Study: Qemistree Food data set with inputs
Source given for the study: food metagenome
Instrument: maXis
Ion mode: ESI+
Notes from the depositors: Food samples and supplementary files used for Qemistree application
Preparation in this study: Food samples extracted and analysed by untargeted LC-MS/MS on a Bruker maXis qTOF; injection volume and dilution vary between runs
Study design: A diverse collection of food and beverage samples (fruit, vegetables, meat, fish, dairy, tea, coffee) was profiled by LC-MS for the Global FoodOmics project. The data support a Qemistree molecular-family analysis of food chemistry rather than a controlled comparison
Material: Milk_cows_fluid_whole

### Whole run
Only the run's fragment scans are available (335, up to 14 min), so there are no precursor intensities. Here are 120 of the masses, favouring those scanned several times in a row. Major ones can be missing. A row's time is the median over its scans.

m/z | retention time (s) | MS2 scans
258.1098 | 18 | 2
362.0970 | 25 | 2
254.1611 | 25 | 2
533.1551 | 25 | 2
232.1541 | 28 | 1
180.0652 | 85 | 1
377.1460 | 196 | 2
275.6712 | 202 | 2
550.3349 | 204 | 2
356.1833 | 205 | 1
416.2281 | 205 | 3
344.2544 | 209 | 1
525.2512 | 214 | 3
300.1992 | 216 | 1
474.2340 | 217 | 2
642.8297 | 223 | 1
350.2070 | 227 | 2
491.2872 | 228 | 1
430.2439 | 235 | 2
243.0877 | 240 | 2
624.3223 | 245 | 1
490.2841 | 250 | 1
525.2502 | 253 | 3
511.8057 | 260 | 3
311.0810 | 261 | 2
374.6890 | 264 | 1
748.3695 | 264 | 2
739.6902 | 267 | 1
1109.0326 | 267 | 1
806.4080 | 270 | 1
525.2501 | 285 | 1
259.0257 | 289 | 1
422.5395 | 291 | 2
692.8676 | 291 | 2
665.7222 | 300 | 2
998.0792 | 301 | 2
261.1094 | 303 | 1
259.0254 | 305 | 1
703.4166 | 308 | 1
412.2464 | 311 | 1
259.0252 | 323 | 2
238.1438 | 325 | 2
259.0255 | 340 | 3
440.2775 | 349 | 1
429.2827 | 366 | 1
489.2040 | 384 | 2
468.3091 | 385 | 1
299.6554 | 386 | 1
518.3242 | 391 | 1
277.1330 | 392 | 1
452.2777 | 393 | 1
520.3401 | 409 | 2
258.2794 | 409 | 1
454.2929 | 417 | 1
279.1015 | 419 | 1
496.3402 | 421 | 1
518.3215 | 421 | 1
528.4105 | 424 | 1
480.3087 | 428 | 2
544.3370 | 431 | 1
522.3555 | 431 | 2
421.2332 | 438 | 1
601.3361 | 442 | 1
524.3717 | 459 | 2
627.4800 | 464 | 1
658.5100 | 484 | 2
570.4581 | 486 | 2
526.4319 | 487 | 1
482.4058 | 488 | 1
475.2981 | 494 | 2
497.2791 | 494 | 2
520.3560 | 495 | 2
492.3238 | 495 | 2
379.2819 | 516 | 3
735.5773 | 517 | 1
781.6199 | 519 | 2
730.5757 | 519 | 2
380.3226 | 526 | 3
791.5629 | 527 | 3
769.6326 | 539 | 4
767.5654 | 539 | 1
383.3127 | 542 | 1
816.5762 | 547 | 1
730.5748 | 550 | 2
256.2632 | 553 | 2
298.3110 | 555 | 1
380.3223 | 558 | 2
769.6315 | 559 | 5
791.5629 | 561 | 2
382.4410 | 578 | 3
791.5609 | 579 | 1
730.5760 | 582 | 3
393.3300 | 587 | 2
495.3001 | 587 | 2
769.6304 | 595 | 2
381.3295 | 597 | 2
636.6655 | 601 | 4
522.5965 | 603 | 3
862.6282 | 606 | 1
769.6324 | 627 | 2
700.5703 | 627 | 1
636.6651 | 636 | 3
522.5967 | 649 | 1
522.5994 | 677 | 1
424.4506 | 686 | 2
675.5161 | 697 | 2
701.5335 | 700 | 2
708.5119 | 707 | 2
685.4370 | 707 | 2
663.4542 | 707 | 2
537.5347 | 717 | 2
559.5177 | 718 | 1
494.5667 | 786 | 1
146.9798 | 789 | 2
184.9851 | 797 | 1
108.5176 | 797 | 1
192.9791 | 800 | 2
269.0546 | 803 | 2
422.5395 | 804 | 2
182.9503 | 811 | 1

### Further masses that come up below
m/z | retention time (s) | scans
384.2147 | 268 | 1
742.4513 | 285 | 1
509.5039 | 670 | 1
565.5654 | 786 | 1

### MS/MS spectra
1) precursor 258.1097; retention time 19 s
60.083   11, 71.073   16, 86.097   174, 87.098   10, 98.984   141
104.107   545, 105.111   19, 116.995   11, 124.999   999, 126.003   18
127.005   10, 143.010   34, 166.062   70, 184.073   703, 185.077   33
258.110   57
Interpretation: Neutral formula C8H20NO6P ([M+H]+); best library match Glycero-3-phosphocholine, SMILES C[N+](C)(C)CCOP(=O)([O-])OCC(O)CO. Stereochemistry is not determined. Compound class: Lipids and lipid-like molecules > Glycerophospholipids.
Peaks:
  258.110 precursor
  184.073 C5H15NO4P+ phosphocholine head group
  166.062 C5H13NO3P+ (loss of C3H8O3)
  124.999 C2H6O4P+
  104.107 C5H14NO+ choline
  98.984 H4O4P+
  86.097 C5H12N+

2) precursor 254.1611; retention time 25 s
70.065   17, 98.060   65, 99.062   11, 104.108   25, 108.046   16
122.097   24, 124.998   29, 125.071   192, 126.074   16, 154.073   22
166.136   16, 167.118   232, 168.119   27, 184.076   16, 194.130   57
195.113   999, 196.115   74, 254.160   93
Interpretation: Tentatively Verpacamide A, NC(N)=NCCCC1NC(=O)C2CCCN2C1=O or a related isomer (C11H19N5O2, [M+H]+). Likely class: Carboxylic acids and derivatives.
Peaks:
  254.160 precursor
  195.113 C10H15N2O2+ (loss of CH5N3)
  167.118 C9H15N2O+ (loss of C2H5N3O)
  125.071 C6H9N2O+
  98.060 C5H8NO+

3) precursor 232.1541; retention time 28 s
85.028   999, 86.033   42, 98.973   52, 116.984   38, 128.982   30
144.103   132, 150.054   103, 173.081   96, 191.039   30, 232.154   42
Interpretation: Lipid: CAR 4:0 (C11H21NO4, [M+H]+).
Peaks:
  232.154 precursor
  173.081 C8H13O4+ (loss of C3H9N)
  85.028 C4H5O2+

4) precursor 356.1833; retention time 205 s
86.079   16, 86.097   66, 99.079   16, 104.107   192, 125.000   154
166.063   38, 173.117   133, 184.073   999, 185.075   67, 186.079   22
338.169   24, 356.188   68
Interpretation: Probably LPC 6:0, C14H30NO7P, as [M+H]+.
Peaks:
  184.073 C5H15NO4P+
  173.117 C9H17O3+
  125.000 C2H6O4P+
  104.107 C5H14NO+
  86.097 C5H12N+

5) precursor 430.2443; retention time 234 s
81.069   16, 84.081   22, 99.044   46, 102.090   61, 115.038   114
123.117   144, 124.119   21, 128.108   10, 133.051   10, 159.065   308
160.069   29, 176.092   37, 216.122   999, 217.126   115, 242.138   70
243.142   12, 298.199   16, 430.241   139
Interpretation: Likely COC(=O)CCC(=O)OCCN1C(C)(C)CC(OC(=O)CCC(=O)OC)CC1(C)C (C21H35NO8, [M+H]+).
Peaks:
  430.241 precursor
  242.138 C12H20NO4+
  216.122 C10H18NO4+
  159.065 C7H11O4+
  123.117 C9H15+
  115.038 C5H7O3+
  99.044 C5H7O2+
Ranked candidates for C21H35NO8 [M+H]+:
  COC(=O)CCC(=O)OCCN1C(C)(C)CC(OC(=O)CCC(=O)OC)CC1(C)C: 0.78
  something else: 0.22

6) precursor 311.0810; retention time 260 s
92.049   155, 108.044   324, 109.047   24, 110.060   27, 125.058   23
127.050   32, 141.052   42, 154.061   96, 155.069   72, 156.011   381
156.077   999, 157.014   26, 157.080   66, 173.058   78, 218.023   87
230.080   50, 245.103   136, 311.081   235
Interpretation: Likely Sulfadimethoxine, COc1cc(NS(=O)(=O)c2ccc(N)cc2)nc(OC)n1 (C12H14N4O4S, [M+H]+). Likely class: Benzene and substituted derivatives.
Peaks:
  311.081 precursor
  245.103 C12H13N4O2+ (loss of H2O2S)
  218.023 C6H8N3O4S+ (loss of C6H7N)
  156.077 C6H10N3O2+
  156.011 C6H6NO2S+
  154.061 C6H8N3O2+
  108.044 C6H6NO+
  92.049 C6H6N+
Ranked candidates for C12H14N4O4S [M+H]+:
  Sulfadimethoxine, COc1cc(NS(=O)(=O)c2ccc(N)cc2)nc(OC)n1: 0.79
  sulphamoprine, COc1cc(OC)nc(NS(=O)(=O)c2ccc(N)cc2)n1: 0.09
  Sulfadoxine, COc1ncnc(NS(=O)(=O)c2ccc(N)cc2)c1OC: 0.05
  something else: 0.07

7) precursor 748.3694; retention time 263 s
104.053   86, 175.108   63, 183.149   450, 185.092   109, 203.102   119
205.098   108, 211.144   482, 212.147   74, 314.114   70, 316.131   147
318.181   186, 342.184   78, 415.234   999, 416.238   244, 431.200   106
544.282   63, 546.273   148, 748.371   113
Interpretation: Tentatively CSCCC(NC(=O)C(NC(=O)C(N)C(C)O)C(C)O)C(=O)N1CCCC1C(=O)NC(CC(C)C)C(=O)NC(Cc1c[nH]c2ccccc12)C(=O)O or a related isomer (C35H53N7O9S, [M+H]+). Likely class: Carboxylic acids and derivatives.
Peaks:
  748.371 precursor
  318.181 C17H24N3O3+
  211.144 C11H19N2O2+
  205.098 C11H13N2O2+
  203.102 C8H15N2O4+
  185.092 C8H13N2O3+
  183.149 C10H19N2O+
  175.108 C7H15N2O3+
  104.053 C4H10NS+

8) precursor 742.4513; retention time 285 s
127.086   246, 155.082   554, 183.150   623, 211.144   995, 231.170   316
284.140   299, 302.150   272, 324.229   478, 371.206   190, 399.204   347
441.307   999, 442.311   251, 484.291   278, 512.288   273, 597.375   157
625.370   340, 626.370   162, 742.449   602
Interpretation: Tentatively CCC(C)C(NC(=O)C(NC(=O)C1CCCN1C(=O)C(Cc1ccccc1)NC(=O)C1CCCN1C(=O)CN)C(C)CC)C(=O)NC(C(=O)O)C(C)C or a related isomer (C38H59N7O8, [M+H]+). Likely class: Polypeptides.
Peaks:
  742.449 precursor
  512.288 C27H38N5O5+
  441.307 C22H41N4O5+
  324.229 C17H30N3O3+
  302.150 C16H20N3O3+
  284.140 C16H18N3O2+
  231.170 C11H23N2O3+
  211.144 C11H19N2O2+
  183.150 C10H19N2O+
  155.082 C7H11N2O2+
  127.086 C6H11N2O+
Ranked candidates for C38H59N7O8 [M+H]+:
  CCC(C)C(NC(=O)C(NC(=O)C1CCCN1C(=O)C(Cc1ccccc1)NC(=O)C1CCCN1C(=O)CN)C(C)CC)C(=O)NC(C(=O)O)C(C)C: 0.42
  CCC(C)C(NC(=O)C1CCCN1C(=O)C(Cc1ccccc1)NC(=O)C1CCCN1C(=O)CN)C(=O)NC(CC(C)C)C(=O)NC(C(=O)O)C(C)C: 0.12
  something else: 0.46

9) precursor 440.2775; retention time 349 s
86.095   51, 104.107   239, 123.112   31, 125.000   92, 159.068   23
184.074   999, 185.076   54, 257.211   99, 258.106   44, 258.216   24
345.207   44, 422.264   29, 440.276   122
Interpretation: Level 3: LPC 12:0 | C20H42NO7P | [M+H]+.
Peaks:
  440.276 precursor
  257.211 C15H29O3+
  184.074 C5H15NO4P+
  125.000 C2H6O4P+
  104.107 C5H14NO+

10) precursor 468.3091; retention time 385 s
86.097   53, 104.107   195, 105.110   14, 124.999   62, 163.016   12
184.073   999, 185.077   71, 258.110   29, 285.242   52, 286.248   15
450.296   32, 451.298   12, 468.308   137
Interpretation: [M+H]+ of LPC 14:0, C22H46NO7P (rule-based lipid annotation). The spectrum gives chain length, not branching or attachment site.
Peaks:
  468.308 precursor
  285.242 C17H33O3+
  184.073 C5H15NO4P+
  124.999 C2H6O4P+
  104.107 C5H14NO+
  86.097 C5H12N+

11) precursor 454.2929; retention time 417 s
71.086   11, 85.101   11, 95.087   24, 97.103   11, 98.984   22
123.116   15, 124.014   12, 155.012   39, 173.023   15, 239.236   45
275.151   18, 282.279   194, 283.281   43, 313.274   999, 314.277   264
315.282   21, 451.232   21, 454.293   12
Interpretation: Lipid: LPE 16:0 (C21H44NO7P, [M+H]+).
Peaks:
  454.293 precursor
  313.274 C19H37O3+
  282.279 C18H36NO+
  239.236 C16H31O+

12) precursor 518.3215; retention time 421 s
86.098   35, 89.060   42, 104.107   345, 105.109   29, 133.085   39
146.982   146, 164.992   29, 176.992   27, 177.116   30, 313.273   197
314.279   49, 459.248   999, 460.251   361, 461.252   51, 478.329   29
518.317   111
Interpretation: [M+Na]+ of LPC 16:0, C24H50NO7P.
Peaks:
  518.317 precursor
  459.248 C21H41NaO7P+ (loss of C3H9N)
  313.273 C19H37O3+
  146.982 C2H5NaO4P+
  104.107 C5H14NO+

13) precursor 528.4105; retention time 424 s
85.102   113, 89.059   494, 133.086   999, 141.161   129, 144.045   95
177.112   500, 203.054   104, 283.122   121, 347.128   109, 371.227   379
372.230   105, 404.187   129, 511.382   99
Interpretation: Tentatively CCCCCCCCCCOCCOCCOCCOCCOCCOCCOCCOCCO or a related isomer (C26H54O9, [M+NH4]+). Likely class: Organooxygen compounds.
Peaks:
  511.382 C26H55O9+ (loss of NH3)
  371.227 C16H35O9+
  203.054 C8H11O6+
  177.112 C8H17O4+
  133.086 C6H13O3+
  89.059 C4H9O2+
  85.102 C6H13+

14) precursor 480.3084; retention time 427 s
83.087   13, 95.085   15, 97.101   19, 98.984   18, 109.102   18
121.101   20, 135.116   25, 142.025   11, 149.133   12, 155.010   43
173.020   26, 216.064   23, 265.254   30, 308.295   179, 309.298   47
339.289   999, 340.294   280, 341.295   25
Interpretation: Level 3: LPE 18:1 | C23H46NO7P | [M+H]+.
Peaks:
  339.289 C21H39O3+
  308.295 C20H38NO+
  155.010 C3H8O5P+

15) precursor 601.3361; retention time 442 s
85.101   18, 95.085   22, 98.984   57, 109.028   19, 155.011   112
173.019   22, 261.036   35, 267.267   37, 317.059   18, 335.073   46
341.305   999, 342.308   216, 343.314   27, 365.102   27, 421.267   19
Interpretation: Probably LPI 18:0, C27H53O12P, as [M+H]+.
Peaks:
  341.305 C21H41O3+
  335.073 C9H20O11P+
  155.011 C3H8O5P+
  98.984 H4O4P+

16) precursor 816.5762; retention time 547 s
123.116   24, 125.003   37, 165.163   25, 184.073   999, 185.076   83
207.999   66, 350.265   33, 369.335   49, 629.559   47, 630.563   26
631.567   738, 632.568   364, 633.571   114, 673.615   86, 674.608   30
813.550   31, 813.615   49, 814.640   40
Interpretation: Fragments are those of a phosphatidylserine. Mass fits PS 38:2, C44H82NO10P, as [M+H]+.
Peaks:
  631.567 C41H75O4+
  629.559 C38H78O4P+
  369.335 C23H45O3+

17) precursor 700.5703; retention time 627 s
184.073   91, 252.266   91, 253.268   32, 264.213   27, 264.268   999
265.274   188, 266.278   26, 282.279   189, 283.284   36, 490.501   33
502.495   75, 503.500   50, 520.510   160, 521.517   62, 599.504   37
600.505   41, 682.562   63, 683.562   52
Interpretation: Level 3: HexCer 18:1;O2/16:0 | C40H77NO8 | [M+H]+.
Peaks:
  682.562 C40H76NO7+ (loss of H2O)
  520.510 C34H66NO2+
  502.495 C34H64NO+
  282.279 C18H36NO+
  264.268 C18H34N+

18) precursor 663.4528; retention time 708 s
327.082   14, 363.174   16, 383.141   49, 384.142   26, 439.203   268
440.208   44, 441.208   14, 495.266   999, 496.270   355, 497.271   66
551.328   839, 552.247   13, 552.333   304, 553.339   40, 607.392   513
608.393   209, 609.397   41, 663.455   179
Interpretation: Tris(2,4-di-tert-butylphenyl)phosphate, C42H63O4P, [M+H]+, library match (level 2). SMILES CC(C)(C)c1ccc(OP(=O)(Oc2ccc(C(C)(C)C)cc2C(C)(C)C)Oc2ccc(C(C)(C)C)cc2C(C)(C)C)c(C(C)(C)C)c1.
Peaks:
  663.455 precursor
  607.392 C38H56O4P+ (loss of C4H8)
  551.328 C34H48O4P+
  495.266 C30H40O4P+
  439.203 C26H32O4P+
  383.141 C22H24O4P+

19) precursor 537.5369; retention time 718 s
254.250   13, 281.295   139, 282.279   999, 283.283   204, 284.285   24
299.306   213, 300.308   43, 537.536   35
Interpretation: Tentatively N-[2-(hexadecanoylamino)ethyl]hexadecanamide, CCCCCCCCCCCCCCCC(=O)NCCNC(=O)CCCCCCCCCCCCCCC or a related isomer (C34H68N2O2, [M+H]+). Likely class: Fatty Acyls.
Peaks:
  537.536 precursor
  299.306 C18H39N2O+
  282.279 C18H36NO+
  281.295 C18H37N2+

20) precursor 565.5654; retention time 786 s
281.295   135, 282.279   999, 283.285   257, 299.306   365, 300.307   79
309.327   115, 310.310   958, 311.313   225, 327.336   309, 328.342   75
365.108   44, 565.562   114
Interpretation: Likely N-[2-(hexadecanoylamino)ethyl]octadecanamide, CCCCCCCCCCCCCCCCCC(=O)NCCNC(=O)CCCCCCCCCCCCCCC or a close isomer (C36H72N2O2, [M+H]+). Likely class: Fatty Acyls.
Peaks:
  565.562 precursor
  327.336 C20H43N2O+
  310.310 C20H40NO+
  309.327 C20H41N2+
  299.306 C18H39N2O+
  282.279 C18H36NO+
  281.295 C18H37N2+

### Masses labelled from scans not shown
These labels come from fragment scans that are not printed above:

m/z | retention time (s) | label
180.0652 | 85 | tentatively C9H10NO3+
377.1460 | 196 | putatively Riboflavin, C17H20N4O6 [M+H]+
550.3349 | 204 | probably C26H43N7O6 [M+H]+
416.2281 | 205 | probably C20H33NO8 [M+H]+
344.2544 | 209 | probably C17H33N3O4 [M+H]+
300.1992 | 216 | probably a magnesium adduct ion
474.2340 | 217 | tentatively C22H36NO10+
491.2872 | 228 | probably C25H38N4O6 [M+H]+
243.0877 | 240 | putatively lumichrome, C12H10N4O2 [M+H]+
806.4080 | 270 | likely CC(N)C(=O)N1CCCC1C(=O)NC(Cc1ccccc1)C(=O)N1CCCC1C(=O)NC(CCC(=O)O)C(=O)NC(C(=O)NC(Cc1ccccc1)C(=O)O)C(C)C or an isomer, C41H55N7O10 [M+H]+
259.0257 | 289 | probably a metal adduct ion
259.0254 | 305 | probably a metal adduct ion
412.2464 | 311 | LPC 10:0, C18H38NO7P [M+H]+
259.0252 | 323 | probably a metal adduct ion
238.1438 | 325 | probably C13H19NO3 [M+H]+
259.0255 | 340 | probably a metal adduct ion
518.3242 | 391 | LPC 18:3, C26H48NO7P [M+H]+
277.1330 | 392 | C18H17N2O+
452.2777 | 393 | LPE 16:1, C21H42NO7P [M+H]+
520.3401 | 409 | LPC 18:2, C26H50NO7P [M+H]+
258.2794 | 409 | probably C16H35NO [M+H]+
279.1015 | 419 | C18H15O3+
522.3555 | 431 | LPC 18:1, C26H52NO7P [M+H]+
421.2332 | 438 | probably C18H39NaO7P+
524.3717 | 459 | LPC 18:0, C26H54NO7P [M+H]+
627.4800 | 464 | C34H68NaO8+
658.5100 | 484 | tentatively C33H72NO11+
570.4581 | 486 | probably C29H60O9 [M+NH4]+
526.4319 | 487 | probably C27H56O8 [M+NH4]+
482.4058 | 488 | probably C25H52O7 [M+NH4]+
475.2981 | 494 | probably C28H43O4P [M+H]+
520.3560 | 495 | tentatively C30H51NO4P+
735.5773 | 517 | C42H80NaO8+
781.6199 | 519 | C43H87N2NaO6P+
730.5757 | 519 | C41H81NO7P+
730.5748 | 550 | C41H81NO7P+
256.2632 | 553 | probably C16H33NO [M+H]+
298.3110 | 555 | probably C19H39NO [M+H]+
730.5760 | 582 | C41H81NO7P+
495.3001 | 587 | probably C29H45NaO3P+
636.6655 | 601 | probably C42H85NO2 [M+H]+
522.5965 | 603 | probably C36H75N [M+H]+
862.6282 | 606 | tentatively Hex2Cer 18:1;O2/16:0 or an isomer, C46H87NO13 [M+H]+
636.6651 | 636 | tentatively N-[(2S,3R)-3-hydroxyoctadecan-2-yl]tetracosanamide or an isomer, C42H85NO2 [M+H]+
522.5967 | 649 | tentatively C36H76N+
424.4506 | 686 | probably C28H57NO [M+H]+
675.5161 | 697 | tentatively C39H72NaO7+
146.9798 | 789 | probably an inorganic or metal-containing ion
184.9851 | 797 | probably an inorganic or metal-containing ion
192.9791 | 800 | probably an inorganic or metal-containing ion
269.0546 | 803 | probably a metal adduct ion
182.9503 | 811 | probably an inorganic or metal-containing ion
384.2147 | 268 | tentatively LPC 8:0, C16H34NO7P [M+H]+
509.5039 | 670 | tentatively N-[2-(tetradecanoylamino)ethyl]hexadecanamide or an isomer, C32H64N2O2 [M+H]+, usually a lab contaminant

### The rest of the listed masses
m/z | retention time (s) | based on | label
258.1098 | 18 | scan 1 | putatively Glycero-3-phosphocholine, C8H20NO6P [M+H]+
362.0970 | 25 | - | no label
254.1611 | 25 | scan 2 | tentatively Verpacamide A or an isomer, C11H19N5O2 [M+H]+
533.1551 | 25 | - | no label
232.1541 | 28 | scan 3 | CAR 4:0, C11H21NO4 [M+H]+
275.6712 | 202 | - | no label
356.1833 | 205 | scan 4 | likely LPC 6:0, C14H30NO7P [M+H]+
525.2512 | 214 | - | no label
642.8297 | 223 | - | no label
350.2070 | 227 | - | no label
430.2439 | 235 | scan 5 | likely COC(=O)CCC(=O)OCCN1C(C)(C)CC(OC(=O)CCC(=O)OC)CC1(C)C, C21H35NO8 [M+H]+, usually a lab contaminant
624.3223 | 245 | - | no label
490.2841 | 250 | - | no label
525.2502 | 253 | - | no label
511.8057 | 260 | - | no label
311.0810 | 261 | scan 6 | likely Sulfadimethoxine, C12H14N4O4S [M+H]+, often an added standard
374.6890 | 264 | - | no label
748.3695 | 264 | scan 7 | tentatively CSCCC(NC(=O)C(NC(=O)C(N)C(C)O)C(C)O)C(=O)N1CCCC1C(=O)NC(CC(C)C)C(=O)NC(Cc1c[nH]c2ccccc12)C(=O)O or an isomer, C35H53N7O9S [M+H]+
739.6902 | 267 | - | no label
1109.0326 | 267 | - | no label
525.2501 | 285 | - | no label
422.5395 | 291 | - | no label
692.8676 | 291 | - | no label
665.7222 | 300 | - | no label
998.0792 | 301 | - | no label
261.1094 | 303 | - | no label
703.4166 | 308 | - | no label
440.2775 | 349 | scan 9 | LPC 12:0, C20H42NO7P [M+H]+
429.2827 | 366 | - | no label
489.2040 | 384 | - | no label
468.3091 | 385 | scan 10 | LPC 14:0, C22H46NO7P [M+H]+
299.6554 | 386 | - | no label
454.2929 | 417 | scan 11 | LPE 16:0, C21H44NO7P [M+H]+
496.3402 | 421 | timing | probably [M+H]+ of the molecule that gives 518.3215 (LPC 16:0)
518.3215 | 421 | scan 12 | LPC 16:0, C24H50NO7P [M+Na]+
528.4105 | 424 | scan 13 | tentatively CCCCCCCCCCOCCOCCOCCOCCOCCOCCOCCOCCO or an isomer, C26H54O9 [M+NH4]+, usually a lab contaminant
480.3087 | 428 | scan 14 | LPE 18:1, C23H46NO7P [M+H]+
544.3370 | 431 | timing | probably [M+Na]+ of the molecule that gives 522.3555 (LPC 18:1)
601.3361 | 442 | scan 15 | likely LPI 18:0, C27H53O12P [M+H]+
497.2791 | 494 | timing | probably [M+Na]+ of the molecule that gives 475.2981 (C28H43O4P)
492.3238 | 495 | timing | probably [M+NH4]+ of the molecule that gives 475.2981 (C28H43O4P)
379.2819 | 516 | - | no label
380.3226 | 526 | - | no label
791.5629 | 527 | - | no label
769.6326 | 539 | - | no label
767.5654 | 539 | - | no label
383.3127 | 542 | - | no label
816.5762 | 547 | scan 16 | PS 38:2, C44H82NO10P [M+H]+
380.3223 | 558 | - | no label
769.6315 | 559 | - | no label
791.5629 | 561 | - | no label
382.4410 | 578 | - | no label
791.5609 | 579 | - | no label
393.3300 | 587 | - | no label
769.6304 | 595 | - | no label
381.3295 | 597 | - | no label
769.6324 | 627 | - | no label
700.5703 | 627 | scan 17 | HexCer 18:1;O2/16:0, C40H77NO8 [M+H]+
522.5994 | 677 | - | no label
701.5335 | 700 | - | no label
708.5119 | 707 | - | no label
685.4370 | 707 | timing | probably [M+Na]+ of the molecule that gives 663.4542 (putatively Tris(2,4-di-tert-butylphenyl)phosphate), usually a lab contaminant
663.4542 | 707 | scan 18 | putatively Tris(2,4-di-tert-butylphenyl)phosphate, C42H63O4P [M+H]+, usually a lab contaminant
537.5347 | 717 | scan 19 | tentatively N-[2-(hexadecanoylamino)ethyl]hexadecanamide or an isomer, C34H68N2O2 [M+H]+, usually a lab contaminant
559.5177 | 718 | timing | probably [M+Na]+ of the molecule that gives 537.5347 (tentatively N-[2-(hexadecanoylamino)ethyl]hexadecanamide or an isomer), usually a lab contaminant
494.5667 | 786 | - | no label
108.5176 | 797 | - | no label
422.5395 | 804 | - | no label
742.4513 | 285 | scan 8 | tentatively CCC(C)C(NC(=O)C(NC(=O)C1CCCN1C(=O)C(Cc1ccccc1)NC(=O)C1CCCN1C(=O)CN)C(C)CC)C(=O)NC(C(=O)O)C(C)C or an isomer, C38H59N7O8 [M+H]+
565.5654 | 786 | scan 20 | likely N-[2-(hexadecanoylamino)ethyl]octadecanamide or an isomer, C36H72N2O2 [M+H]+, usually a lab contaminant

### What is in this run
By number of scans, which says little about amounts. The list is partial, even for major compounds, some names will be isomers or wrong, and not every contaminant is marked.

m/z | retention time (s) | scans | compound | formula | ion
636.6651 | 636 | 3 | tentatively N-[(2S,3R)-3-hydroxyoctadecan-2-yl]tetracosanamide or an isomer | C42H85NO2 | [M+H]+
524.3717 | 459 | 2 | LPC 18:0 | C26H54NO7P | [M+H]+
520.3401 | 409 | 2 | LPC 18:2 | C26H50NO7P | [M+H]+
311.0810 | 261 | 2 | likely Sulfadimethoxine, often an added standard | C12H14N4O4S | [M+H]+
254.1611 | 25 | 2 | tentatively Verpacamide A or an isomer | C11H19N5O2 | [M+H]+
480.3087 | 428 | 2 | LPE 18:1 | C23H46NO7P | [M+H]+
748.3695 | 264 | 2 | tentatively CSCCC(NC(=O)C(NC(=O)C(N)C(C)O)C(C)O)C(=O)N1CCCC1C(=O)NC(CC(C)C)C(=O)NC(Cc1c[nH]c2ccccc12)C(=O)O or an isomer | C35H53N7O9S | [M+H]+
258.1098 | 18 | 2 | putatively Glycero-3-phosphocholine | C8H20NO6P | [M+H]+
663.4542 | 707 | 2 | putatively Tris(2,4-di-tert-butylphenyl)phosphate, usually a lab contaminant | C42H63O4P | [M+H]+
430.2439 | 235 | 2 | likely COC(=O)CCC(=O)OCCN1C(C)(C)CC(OC(=O)CCC(=O)OC)CC1(C)C, usually a lab contaminant | C21H35NO8 | [M+H]+
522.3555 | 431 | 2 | LPC 18:1 | C26H52NO7P | [M+H]+
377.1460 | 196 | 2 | putatively Riboflavin | C17H20N4O6 | [M+H]+
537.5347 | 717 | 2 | tentatively N-[2-(hexadecanoylamino)ethyl]hexadecanamide or an isomer, usually a lab contaminant | C34H68N2O2 | [M+H]+
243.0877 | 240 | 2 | putatively lumichrome | C12H10N4O2 | [M+H]+
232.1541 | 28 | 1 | CAR 4:0 | C11H21NO4 | [M+H]+
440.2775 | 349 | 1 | LPC 12:0 | C20H42NO7P | [M+H]+
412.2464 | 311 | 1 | LPC 10:0 | C18H38NO7P | [M+H]+
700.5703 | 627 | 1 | HexCer 18:1;O2/16:0 | C40H77NO8 | [M+H]+
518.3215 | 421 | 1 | LPC 16:0 | C24H50NO7P | [M+Na]+
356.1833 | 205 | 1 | likely LPC 6:0 | C14H30NO7P | [M+H]+
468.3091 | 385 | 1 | LPC 14:0 | C22H46NO7P | [M+H]+
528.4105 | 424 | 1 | tentatively CCCCCCCCCCOCCOCCOCCOCCOCCOCCOCCOCCO or an isomer, usually a lab contaminant | C26H54O9 | [M+NH4]+
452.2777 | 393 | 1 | LPE 16:1 | C21H42NO7P | [M+H]+
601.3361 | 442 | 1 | likely LPI 18:0 | C27H53O12P | [M+H]+
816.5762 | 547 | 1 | PS 38:2 | C44H82NO10P | [M+H]+
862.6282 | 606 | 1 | tentatively Hex2Cer 18:1;O2/16:0 or an isomer | C46H87NO13 | [M+H]+
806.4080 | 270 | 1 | likely CC(N)C(=O)N1CCCC1C(=O)NC(Cc1ccccc1)C(=O)N1CCCC1C(=O)NC(CCC(=O)O)C(=O)NC(C(=O)NC(Cc1ccccc1)C(=O)O)C(C)C or an isomer | C41H55N7O10 | [M+H]+
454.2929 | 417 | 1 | LPE 16:0 | C21H44NO7P | [M+H]+
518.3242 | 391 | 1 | LPC 18:3 | C26H48NO7P | [M+H]+
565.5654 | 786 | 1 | likely N-[2-(hexadecanoylamino)ethyl]octadecanamide or an isomer, usually a lab contaminant | C36H72N2O2 | [M+H]+
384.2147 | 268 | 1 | tentatively LPC 8:0 | C16H34NO7P | [M+H]+
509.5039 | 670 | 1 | tentatively N-[2-(tetradecanoylamino)ethyl]hexadecanamide or an isomer, usually a lab contaminant | C32H64N2O2 | [M+H]+
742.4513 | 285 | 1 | tentatively CCC(C)C(NC(=O)C(NC(=O)C1CCCN1C(=O)C(Cc1ccccc1)NC(=O)C1CCCN1C(=O)CN)C(C)CC)C(=O)NC(C(=O)O)C(C)C or an isomer | C38H59N7O8 | [M+H]+